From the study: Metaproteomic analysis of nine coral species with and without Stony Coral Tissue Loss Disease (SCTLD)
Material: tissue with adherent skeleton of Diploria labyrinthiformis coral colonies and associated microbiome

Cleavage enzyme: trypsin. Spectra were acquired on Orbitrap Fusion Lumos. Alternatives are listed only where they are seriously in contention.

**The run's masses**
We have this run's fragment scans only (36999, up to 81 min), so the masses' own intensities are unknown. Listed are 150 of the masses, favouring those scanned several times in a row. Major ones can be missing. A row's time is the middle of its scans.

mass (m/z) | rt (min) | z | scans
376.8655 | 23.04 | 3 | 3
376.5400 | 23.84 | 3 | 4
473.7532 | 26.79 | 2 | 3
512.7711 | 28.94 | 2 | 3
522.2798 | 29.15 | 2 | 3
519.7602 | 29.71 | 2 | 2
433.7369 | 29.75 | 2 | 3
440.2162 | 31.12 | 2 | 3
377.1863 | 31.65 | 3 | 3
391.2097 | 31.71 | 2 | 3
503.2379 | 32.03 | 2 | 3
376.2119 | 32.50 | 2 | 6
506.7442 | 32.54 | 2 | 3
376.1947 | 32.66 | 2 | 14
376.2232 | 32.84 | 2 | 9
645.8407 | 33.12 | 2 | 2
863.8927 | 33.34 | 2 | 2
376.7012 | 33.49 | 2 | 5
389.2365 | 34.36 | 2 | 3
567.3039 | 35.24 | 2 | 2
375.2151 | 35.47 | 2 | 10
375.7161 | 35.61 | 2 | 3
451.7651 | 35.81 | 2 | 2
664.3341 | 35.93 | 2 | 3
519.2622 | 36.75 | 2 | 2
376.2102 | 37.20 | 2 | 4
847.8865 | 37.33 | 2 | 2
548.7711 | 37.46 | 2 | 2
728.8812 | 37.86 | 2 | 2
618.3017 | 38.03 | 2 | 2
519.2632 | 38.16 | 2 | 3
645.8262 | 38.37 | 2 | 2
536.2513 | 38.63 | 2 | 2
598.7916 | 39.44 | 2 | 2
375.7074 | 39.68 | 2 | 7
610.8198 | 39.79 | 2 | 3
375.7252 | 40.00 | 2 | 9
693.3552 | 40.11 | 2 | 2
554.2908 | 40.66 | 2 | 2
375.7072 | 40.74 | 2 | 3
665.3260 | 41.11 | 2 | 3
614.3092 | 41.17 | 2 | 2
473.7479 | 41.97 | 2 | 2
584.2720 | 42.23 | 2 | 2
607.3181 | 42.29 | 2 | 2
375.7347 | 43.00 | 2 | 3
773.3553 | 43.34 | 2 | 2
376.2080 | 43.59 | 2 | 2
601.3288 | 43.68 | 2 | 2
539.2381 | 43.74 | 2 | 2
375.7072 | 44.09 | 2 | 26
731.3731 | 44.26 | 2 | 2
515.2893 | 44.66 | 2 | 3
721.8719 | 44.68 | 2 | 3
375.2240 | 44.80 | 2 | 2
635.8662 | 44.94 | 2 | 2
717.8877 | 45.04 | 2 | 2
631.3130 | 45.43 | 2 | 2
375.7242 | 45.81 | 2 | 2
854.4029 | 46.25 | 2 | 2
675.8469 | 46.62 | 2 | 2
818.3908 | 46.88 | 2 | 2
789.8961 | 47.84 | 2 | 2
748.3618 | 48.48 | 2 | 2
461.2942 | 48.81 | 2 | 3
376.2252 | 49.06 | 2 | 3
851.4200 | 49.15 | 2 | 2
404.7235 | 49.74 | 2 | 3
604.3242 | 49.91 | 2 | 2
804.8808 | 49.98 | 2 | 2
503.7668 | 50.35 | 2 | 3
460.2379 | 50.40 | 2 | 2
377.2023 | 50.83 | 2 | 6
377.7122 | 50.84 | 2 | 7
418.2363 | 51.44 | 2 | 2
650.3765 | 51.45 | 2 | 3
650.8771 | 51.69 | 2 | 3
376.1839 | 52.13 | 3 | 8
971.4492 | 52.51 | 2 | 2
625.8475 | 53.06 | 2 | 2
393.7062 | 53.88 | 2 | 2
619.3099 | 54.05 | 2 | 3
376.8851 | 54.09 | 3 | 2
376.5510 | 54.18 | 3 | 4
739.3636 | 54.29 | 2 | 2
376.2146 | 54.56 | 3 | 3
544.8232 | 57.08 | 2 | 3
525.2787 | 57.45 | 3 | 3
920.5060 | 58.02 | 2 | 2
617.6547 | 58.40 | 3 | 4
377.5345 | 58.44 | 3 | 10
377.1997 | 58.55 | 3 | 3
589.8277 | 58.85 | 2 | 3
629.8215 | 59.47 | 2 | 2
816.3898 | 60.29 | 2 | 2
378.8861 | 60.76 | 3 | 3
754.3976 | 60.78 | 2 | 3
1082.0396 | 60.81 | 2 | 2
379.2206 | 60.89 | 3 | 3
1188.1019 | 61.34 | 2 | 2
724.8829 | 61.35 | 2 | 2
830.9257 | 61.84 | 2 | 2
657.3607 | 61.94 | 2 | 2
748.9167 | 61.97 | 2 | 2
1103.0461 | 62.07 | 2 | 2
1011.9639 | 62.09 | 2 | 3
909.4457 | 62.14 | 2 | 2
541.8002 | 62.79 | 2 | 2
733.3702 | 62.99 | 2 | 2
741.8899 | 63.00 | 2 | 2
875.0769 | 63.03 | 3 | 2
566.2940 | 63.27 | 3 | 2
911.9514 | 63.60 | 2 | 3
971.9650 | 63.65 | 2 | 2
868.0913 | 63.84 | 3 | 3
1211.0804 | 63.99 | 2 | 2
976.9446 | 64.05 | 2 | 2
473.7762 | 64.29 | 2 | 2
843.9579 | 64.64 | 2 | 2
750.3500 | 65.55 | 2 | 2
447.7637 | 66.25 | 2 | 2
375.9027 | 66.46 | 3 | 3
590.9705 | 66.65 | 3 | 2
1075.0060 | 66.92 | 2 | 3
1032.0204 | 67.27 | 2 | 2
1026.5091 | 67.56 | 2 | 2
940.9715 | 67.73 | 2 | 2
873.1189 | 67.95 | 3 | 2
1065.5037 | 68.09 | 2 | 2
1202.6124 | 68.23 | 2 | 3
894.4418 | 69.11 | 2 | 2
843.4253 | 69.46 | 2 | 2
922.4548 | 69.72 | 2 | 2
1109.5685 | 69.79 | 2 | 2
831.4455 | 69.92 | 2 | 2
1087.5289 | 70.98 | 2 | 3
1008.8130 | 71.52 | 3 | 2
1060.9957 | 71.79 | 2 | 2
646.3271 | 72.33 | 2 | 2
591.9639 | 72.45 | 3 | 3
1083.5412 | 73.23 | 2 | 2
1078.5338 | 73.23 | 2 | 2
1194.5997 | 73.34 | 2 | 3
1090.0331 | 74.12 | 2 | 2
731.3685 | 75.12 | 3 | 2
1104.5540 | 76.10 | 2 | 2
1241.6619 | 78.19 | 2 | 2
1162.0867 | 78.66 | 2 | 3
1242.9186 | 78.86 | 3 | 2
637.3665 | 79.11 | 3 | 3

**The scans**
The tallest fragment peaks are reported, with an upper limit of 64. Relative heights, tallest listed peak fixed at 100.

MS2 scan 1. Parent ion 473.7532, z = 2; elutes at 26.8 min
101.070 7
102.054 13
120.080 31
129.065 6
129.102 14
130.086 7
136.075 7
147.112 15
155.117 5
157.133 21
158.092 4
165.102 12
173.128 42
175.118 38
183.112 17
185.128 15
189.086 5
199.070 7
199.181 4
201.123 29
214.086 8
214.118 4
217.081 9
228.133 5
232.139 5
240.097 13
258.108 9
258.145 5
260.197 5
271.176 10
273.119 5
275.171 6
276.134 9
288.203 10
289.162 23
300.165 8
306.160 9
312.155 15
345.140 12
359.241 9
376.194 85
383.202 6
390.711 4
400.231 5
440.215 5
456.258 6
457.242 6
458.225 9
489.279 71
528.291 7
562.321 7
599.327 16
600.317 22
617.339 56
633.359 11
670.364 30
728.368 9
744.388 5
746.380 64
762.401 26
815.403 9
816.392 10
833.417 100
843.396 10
Plausible peptides: {"LSEQLSGGR": 0.99}
Identified fragments: 175.118 y1+ | 232.139 y2+ | 289.162 y3+ | 376.194 y4+ | 489.279 y5+ | 617.339 y6+ | 746.380 y7+ | 833.417 y8+ | 201.123 b2+ | 458.225 b4+ | 158.092 y1-NH3+ | 599.327 y6-H2O+ | 600.317 y6-NH3+ | 300.165 y6-H2O++ | 728.368 y7-H2O+ | 815.403 y8-H2O+ | 816.392 y8-NH3+ | 183.112 b2-H2O+ | 312.155 b3-H2O+ | 440.215 b4-H2O+ | 173.128 a2+ | 189.086 internal SE-CO | 199.070 internal SE-H2O | 217.081 internal SE | 240.097 internal EQ-H2O | 258.108 internal EQ | 258.145 internal LSG | 345.140 internal SEQ | 101.070 imm. Q | 102.054 imm. E

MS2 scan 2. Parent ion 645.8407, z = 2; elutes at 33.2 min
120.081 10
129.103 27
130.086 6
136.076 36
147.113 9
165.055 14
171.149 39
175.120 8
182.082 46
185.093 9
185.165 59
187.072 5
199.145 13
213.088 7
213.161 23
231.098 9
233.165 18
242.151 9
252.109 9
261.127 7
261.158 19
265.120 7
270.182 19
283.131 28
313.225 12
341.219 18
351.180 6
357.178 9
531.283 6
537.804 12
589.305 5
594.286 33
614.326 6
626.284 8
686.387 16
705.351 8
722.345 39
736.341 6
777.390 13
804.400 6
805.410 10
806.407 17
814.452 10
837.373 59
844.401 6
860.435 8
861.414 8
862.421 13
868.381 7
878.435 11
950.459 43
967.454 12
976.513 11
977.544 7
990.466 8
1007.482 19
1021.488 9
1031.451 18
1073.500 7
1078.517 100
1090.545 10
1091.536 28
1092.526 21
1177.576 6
Plausible peptides: {"LVGAIDQGTSSSR": 0.99}
Identified fragments: 175.120 y1+ | 594.286 y6+ | 722.345 y7+ | 837.373 y8+ | 950.459 y9+ | 1021.488 y10+ | 1078.517 y11+ | 1177.576 y12+ | 213.161 b2+ | 270.182 b3+ | 341.219 b4+ | 185.165 a2+ | 313.225 a4+ | 242.151 internal GAI | 357.178 internal IDQ

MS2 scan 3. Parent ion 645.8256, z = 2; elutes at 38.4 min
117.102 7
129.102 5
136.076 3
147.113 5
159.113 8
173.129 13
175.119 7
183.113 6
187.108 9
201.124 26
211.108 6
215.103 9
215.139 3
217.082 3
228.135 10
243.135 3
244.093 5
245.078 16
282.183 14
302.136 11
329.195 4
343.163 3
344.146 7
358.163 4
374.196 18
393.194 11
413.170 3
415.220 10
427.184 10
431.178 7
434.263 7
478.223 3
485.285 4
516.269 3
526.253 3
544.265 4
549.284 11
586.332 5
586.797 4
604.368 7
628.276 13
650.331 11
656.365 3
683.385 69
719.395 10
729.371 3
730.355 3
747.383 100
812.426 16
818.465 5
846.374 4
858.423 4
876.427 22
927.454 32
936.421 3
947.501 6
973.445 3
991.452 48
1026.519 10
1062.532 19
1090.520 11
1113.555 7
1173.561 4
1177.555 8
Plausible peptides: {"LSVDEPTGVAM(+15.99)R": 0.99}
Identified fragments: 175.119 y1+ | 393.194 y3+ | 549.284 y5+ | 650.331 y6+ | 747.383 y7+ | 374.196 y7++ | 876.427 y8+ | 991.452 y9+ | 1090.520 y10+ | 1177.555 y11+ | 201.124 b2+ | 415.220 b4+ | 544.265 b5+ | 329.195 y3-CH4SO+ | 485.285 y5-CH4SO+ | 586.332 y6-CH4SO+ | 683.385 y7-CH4SO+ | 729.371 y7-H2O+ | 730.355 y7-NH3+ | 812.426 y8-CH4SO+ | 858.423 y8-H2O+ | 927.454 y9-CH4SO+ | 973.445 y9-H2O+ | 1026.519 y10-CH4SO+ | 1113.555 y11-CH4SO+ | 183.113 b2-H2O+ | 282.183 b3-H2O+ | 526.253 b5-H2O+ | 173.129 a2+ | 516.269 a5+ | 159.113 internal SV-CO | 187.108 internal SV | 215.103 internal VD | 217.082 internal DE-CO | 228.135 internal GVA | 245.078 internal DE | 302.136 internal SVD | 344.146 internal VDE | 431.178 internal SVDE

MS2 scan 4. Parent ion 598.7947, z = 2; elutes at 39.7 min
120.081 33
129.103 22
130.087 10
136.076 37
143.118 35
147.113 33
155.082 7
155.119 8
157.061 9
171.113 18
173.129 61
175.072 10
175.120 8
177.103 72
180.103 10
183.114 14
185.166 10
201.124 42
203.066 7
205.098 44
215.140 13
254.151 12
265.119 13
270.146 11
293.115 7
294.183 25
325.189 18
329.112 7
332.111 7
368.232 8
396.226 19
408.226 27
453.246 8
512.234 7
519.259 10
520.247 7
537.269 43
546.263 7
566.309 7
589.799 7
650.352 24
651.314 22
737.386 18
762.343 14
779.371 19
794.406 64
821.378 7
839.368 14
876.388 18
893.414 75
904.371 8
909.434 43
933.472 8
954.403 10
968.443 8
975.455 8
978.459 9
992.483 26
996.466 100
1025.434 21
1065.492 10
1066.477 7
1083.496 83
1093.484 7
Plausible peptides: {"GFVNQNNEFK": 0.90}
Identified fragments: 147.113 y1+ | 294.183 y2+ | 537.269 y4+ | 651.314 y5+ | 779.371 y6+ | 893.414 y7+ | 992.483 y8+ | 205.098 b2+ | 129.103 y1-H2O+ | 130.087 y1-NH3+ | 519.259 y4-H2O+ | 520.247 y4-NH3+ | 762.343 y6-NH3+ | 876.388 y7-NH3+ | 975.455 y8-NH3+ | 177.103 a2+ | 120.081 imm. F

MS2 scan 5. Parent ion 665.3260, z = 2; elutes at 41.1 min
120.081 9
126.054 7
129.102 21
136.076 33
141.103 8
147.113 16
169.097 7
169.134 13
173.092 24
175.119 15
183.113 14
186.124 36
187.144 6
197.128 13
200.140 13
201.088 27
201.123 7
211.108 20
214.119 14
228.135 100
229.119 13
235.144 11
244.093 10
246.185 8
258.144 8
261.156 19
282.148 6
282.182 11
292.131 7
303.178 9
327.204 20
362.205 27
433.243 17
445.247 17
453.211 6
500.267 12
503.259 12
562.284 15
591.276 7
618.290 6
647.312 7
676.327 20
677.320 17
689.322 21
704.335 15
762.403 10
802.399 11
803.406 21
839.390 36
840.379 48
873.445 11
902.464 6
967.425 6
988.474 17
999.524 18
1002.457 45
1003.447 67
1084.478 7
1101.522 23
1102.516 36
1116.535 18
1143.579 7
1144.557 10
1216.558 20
Plausible peptides: {"NVQDAIADAEQR": 0.90}
Identified fragments: 175.119 y1+ | 303.178 y2+ | 503.259 y4+ | 618.290 y5+ | 689.322 y6+ | 802.399 y7+ | 873.445 y8+ | 988.474 y9+ | 1116.535 y10+ | 214.119 b2+ | 186.124 a2+

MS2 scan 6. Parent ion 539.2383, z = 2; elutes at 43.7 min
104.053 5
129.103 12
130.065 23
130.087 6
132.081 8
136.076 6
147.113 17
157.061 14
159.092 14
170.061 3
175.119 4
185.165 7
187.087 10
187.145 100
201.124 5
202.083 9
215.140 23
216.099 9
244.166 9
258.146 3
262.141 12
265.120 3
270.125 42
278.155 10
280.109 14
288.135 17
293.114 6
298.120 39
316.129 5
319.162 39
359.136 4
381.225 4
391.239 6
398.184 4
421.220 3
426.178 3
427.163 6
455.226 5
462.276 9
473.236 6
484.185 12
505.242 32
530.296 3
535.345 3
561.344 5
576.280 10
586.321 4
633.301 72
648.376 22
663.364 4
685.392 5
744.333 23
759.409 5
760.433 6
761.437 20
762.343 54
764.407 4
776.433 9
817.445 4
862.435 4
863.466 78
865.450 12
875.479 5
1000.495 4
Plausible peptides: {"EWEGAWGDK": 0.99}
Identified fragments: 147.113 y1+ | 262.141 y2+ | 319.162 y3+ | 505.242 y4+ | 576.280 y5+ | 633.301 y6+ | 762.343 y7+ | 316.129 b2+ | 129.103 y1-H2O+ | 130.087 y1-NH3+ | 744.333 y7-H2O+ | 298.120 b2-H2O+ | 427.163 b3-H2O+ | 484.185 b4-H2O+ | 288.135 a2+ | 359.136 internal WGD | 159.092 imm. W

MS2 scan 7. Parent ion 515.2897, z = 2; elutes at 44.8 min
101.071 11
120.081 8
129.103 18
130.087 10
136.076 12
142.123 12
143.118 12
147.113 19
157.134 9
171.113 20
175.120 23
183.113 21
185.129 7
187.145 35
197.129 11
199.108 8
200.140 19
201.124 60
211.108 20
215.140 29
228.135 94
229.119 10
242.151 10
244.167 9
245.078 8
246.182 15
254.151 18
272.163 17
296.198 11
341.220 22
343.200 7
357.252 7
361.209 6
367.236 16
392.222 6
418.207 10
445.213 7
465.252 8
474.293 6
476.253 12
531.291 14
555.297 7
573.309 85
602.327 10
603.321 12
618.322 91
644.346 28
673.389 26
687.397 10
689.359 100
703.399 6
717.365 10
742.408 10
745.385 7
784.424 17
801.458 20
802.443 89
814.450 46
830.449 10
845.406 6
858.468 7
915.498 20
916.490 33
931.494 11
Plausible peptides: {"LNLASIQDR": 0.99}
Identified fragments: 175.120 y1+ | 418.207 y3+ | 531.291 y4+ | 618.322 y5+ | 689.359 y6+ | 802.443 y7+ | 916.490 y8+ | 228.135 b2+ | 341.220 b3+ | 211.108 b2-NH3+ | 200.140 a2+ | 254.151 internal LAS-H2O | 272.163 internal LAS | 101.071 imm. Q

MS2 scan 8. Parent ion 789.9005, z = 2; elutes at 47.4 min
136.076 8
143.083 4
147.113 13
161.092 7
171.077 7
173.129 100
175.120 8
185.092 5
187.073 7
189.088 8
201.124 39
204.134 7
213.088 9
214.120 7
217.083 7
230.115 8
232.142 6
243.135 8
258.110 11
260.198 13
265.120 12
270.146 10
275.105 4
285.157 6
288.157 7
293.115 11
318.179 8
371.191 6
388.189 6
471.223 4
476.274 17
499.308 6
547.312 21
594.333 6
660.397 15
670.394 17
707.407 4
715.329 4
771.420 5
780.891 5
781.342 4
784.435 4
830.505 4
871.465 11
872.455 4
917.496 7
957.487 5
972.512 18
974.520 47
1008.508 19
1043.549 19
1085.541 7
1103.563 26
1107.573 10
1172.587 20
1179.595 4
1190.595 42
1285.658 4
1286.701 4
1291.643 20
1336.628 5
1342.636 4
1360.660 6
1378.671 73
Plausible peptides: {"TVSTSEGQELASELK": 0.99}
Identified fragments: 147.113 y1+ | 260.198 y2+ | 476.274 y4+ | 547.312 y5+ | 660.397 y6+ | 917.496 y8+ | 974.520 y9+ | 1103.563 y10+ | 1190.595 y11+ | 1291.643 y12+ | 1378.671 y13+ | 201.124 b2+ | 288.157 b3+ | 957.487 y9-NH3+ | 1172.587 y11-H2O+ | 1360.660 y13-H2O+ | 270.146 b3-H2O+ | 371.191 b4-H2O+ | 173.129 a2+ | 780.891 precursor-H2O++ | 161.092 internal ST-CO | 171.077 internal ST-H2O | 187.073 internal EG | 189.088 internal ST | 217.083 internal SE | 230.115 internal QE-CO | 243.135 internal EL | 258.110 internal QE

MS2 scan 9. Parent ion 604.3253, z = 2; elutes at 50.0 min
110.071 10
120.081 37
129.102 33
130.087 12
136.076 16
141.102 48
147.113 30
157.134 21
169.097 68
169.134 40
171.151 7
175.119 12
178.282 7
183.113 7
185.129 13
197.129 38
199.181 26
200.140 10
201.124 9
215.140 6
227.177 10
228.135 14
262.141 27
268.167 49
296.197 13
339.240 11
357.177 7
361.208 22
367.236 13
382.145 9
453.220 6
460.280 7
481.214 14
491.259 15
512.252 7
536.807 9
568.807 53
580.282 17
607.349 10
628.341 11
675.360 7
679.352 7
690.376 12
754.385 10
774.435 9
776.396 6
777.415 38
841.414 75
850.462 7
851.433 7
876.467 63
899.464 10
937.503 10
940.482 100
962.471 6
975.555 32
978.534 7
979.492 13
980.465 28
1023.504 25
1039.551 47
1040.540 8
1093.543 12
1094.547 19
Plausible peptides: {"APVVSM(+15.99)FVVDK": 0.99}
Identified fragments: 147.113 y1+ | 262.141 y2+ | 361.208 y3+ | 460.280 y4+ | 607.349 y5+ | 754.385 y6+ | 841.414 y7+ | 940.482 y8+ | 1039.551 y9+ | 568.807 y10++ | 169.097 b2+ | 268.167 b3+ | 367.236 b4+ | 129.102 y1-H2O+ | 130.087 y1-NH3+ | 777.415 y7-CH4SO+ | 975.555 y9-CH4SO+ | 536.807 y10-CH4SO++ | 141.102 a2+ | 339.240 a4+ | 169.134 internal PV-CO | 197.129 internal PV | 296.197 internal PVV | 382.145 internal SM(+15.99)F | 481.214 internal VSM(+15.99)F | 120.081 imm. F

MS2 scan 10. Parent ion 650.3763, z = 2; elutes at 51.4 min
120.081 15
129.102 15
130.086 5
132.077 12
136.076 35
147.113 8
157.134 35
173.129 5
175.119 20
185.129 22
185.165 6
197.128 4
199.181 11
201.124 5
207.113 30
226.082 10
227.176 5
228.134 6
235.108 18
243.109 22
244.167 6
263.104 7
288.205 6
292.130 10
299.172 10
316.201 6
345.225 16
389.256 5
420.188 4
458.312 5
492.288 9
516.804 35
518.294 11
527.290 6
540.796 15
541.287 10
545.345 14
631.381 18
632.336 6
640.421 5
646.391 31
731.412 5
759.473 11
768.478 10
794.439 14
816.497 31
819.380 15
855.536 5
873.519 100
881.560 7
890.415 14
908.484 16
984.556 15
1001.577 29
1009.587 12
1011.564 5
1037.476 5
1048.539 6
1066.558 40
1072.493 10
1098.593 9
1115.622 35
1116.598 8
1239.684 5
Plausible peptides: {"AINQGGLTSIGLR": 0.99}
Identified fragments: 175.119 y1+ | 288.205 y2+ | 345.225 y3+ | 458.312 y4+ | 545.345 y5+ | 646.391 y6+ | 759.473 y7+ | 816.497 y8+ | 873.519 y9+ | 1001.577 y10+ | 1115.622 y11+ | 185.129 b2+ | 299.172 b3+ | 984.556 y10-NH3+ | 492.288 y10-H2O++ | 1098.593 y11-NH3+ | 157.134 a2+ | 173.129 internal SI-CO | 201.124 internal SI | 228.134 internal IN | 243.109 internal NQ

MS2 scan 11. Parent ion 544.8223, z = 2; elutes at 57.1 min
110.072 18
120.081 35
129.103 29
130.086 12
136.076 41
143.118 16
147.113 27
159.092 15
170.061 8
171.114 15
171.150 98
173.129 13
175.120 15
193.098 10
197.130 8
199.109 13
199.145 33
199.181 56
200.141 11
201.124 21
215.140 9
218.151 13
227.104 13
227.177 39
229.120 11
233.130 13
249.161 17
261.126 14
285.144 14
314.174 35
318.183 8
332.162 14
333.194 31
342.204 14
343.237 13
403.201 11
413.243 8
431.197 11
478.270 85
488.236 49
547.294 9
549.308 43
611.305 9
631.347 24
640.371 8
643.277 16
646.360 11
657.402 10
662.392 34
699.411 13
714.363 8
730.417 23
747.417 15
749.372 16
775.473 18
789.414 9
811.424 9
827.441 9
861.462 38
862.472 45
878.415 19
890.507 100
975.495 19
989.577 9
Plausible peptides: {"VVDLLAPYAK": 0.99}
Identified fragments: 147.113 y1+ | 218.151 y2+ | 478.270 y4+ | 549.308 y5+ | 662.392 y6+ | 775.473 y7+ | 890.507 y8+ | 989.577 y9+ | 199.145 b2+ | 314.174 b3+ | 129.103 y1-H2O+ | 130.086 y1-NH3+ | 200.141 y2-H2O+ | 201.124 y2-NH3+ | 171.150 a2+ | 332.162 internal APY | 342.204 internal DLL | 403.201 internal APYA | 413.243 internal DLLA | 136.076 imm. Y

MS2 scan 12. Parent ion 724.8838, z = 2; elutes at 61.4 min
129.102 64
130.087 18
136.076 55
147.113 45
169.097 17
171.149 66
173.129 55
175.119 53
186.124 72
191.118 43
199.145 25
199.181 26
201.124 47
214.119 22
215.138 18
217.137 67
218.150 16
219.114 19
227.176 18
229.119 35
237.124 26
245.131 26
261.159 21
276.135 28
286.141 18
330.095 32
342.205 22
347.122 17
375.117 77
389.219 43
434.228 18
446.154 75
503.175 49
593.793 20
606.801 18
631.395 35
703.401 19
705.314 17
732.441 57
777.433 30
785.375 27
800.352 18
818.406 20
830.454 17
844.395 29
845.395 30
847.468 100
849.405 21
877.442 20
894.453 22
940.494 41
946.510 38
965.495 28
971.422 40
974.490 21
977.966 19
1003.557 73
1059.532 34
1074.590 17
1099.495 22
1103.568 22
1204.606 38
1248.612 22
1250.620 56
Plausible peptides: {"VVGDLAQFMVQNK": 0.99}
Identified fragments: 147.113 y1+ | 261.159 y2+ | 389.219 y3+ | 894.453 y7+ | 965.495 y8+ | 1250.620 y11+ | 199.145 b2+ | 830.454 b8+ | 129.102 y1-H2O+ | 130.087 y1-NH3+ | 877.442 y7-NH3+ | 171.149 a2+

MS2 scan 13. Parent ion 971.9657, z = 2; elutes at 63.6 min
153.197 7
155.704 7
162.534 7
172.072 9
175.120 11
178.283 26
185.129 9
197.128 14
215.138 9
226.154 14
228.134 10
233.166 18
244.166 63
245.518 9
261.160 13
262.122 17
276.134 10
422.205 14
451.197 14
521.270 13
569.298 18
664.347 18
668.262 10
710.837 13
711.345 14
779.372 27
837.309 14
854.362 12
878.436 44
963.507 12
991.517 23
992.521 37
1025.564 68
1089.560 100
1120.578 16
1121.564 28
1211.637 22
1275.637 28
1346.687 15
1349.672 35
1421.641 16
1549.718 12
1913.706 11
Plausible peptides: {"GDFNYAWPTAEVAVM(+15.99)GAK": 0.80}
Identified fragments: 422.205 y4+ | 521.270 y5+ | 992.521 y10+ | 1089.560 y11+ | 1275.637 y12+ | 1346.687 y13+ | 668.262 b6+ | 854.362 b7+ | 1025.564 y11-CH4SO+ | 1211.637 y12-CH4SO+ | 837.309 b7-NH3+

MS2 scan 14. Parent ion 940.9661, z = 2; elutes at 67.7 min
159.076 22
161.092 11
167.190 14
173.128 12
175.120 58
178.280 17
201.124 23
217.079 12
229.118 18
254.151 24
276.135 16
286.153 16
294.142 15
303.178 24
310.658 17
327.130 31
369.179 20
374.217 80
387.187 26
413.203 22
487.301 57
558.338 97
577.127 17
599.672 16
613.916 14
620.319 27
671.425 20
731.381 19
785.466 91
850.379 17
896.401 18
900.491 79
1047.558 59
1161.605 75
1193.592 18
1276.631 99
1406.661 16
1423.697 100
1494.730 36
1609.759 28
Plausible peptides: {"ASIDAFDNFDNIALAQR": 0.99}
Identified fragments: 175.120 y1+ | 303.178 y2+ | 374.217 y3+ | 487.301 y4+ | 558.338 y5+ | 671.425 y6+ | 785.466 y7+ | 900.491 y8+ | 1047.558 y9+ | 1161.605 y10+ | 1276.631 y11+ | 1423.697 y12+ | 1494.730 y13+ | 1609.759 y14+ | 159.076 b2+ | 387.187 b4+ | 286.153 y2-NH3+ | 1406.661 y12-NH3+ | 254.151 b3-H2O+ | 369.179 b4-H2O+ | 173.128 internal SI-CO | 201.124 internal SI | 229.118 internal ID

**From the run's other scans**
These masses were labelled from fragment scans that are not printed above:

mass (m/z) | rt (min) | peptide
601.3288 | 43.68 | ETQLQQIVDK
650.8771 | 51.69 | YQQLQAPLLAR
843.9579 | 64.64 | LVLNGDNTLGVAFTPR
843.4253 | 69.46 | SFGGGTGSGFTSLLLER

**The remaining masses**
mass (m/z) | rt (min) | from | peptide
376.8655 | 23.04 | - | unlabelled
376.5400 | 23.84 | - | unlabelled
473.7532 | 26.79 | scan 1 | LSEQLSGGR
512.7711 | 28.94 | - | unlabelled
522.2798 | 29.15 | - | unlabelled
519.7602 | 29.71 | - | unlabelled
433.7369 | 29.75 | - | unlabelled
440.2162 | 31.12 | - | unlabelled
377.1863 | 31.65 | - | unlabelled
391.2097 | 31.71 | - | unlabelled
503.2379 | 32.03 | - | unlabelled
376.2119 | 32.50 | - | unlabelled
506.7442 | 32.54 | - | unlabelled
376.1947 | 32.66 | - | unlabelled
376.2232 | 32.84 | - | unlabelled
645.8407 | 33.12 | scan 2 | LVGAIDQGTSSSR
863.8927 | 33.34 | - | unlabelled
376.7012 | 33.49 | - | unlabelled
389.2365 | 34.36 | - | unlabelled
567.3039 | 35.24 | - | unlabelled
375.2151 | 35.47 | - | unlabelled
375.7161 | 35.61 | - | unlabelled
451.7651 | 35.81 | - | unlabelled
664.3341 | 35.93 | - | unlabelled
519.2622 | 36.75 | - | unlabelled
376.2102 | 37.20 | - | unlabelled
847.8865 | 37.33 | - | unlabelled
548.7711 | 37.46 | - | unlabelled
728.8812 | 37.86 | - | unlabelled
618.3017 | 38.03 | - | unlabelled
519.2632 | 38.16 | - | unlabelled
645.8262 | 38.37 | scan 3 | LSVDEPTGVAM(+15.99)R
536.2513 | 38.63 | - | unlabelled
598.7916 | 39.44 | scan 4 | GFVNQNNEFK
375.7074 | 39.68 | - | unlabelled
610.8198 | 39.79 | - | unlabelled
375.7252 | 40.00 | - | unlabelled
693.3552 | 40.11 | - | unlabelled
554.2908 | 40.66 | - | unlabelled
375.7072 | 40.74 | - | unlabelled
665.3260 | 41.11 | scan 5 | NVQDAIADAEQR
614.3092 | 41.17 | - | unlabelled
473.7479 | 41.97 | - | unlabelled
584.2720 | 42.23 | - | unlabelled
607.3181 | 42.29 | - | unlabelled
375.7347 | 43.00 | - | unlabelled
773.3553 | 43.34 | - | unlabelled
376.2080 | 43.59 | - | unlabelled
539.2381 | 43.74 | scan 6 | EWEGAWGDK
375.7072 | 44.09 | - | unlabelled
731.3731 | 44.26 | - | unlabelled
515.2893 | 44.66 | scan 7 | LNLASIQDR
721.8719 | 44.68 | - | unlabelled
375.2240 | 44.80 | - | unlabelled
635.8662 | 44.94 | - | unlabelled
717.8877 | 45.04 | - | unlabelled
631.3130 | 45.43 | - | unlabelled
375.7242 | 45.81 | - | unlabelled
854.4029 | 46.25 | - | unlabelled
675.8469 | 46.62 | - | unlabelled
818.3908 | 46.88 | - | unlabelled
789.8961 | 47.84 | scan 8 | TVSTSEGQELASELK
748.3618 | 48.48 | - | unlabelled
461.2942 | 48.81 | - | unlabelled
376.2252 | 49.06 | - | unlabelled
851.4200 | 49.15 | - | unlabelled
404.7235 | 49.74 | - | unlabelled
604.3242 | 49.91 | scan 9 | APVVSM(+15.99)FVVDK
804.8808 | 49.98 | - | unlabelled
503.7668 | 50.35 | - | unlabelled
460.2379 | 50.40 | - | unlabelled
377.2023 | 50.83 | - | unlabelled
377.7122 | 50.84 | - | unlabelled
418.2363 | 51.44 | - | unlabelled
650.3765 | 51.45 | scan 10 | AINQGGLTSIGLR
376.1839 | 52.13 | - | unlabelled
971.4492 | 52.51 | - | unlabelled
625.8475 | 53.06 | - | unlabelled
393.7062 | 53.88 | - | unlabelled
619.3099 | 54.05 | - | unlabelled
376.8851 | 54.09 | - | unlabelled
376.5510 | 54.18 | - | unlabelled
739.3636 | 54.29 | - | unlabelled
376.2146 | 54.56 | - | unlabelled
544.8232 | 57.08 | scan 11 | VVDLLAPYAK
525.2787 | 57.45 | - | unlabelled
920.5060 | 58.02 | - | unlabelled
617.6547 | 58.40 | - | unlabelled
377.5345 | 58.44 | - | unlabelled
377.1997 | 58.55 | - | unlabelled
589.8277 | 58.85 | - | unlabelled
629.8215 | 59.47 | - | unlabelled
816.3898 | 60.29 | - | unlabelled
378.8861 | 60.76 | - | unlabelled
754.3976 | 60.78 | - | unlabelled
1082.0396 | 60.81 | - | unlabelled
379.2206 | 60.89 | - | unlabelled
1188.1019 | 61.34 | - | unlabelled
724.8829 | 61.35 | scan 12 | VVGDLAQFMVQNK
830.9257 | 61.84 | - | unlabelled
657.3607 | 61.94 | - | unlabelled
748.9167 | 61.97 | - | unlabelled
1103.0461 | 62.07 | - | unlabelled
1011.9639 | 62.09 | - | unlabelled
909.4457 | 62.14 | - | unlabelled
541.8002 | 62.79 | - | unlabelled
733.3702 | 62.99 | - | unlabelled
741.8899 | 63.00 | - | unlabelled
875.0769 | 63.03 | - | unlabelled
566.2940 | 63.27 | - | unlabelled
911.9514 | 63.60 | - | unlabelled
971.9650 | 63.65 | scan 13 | GDFNYAWPTAEVAVM(+15.99)GAK (uncertain)
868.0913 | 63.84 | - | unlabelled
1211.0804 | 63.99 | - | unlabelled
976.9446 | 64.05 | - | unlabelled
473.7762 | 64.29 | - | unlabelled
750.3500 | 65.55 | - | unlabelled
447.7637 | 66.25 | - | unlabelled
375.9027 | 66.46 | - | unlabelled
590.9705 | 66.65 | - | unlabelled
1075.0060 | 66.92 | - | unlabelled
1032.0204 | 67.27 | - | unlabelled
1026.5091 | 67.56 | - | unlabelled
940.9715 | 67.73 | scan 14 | ASIDAFDNFDNIALAQR
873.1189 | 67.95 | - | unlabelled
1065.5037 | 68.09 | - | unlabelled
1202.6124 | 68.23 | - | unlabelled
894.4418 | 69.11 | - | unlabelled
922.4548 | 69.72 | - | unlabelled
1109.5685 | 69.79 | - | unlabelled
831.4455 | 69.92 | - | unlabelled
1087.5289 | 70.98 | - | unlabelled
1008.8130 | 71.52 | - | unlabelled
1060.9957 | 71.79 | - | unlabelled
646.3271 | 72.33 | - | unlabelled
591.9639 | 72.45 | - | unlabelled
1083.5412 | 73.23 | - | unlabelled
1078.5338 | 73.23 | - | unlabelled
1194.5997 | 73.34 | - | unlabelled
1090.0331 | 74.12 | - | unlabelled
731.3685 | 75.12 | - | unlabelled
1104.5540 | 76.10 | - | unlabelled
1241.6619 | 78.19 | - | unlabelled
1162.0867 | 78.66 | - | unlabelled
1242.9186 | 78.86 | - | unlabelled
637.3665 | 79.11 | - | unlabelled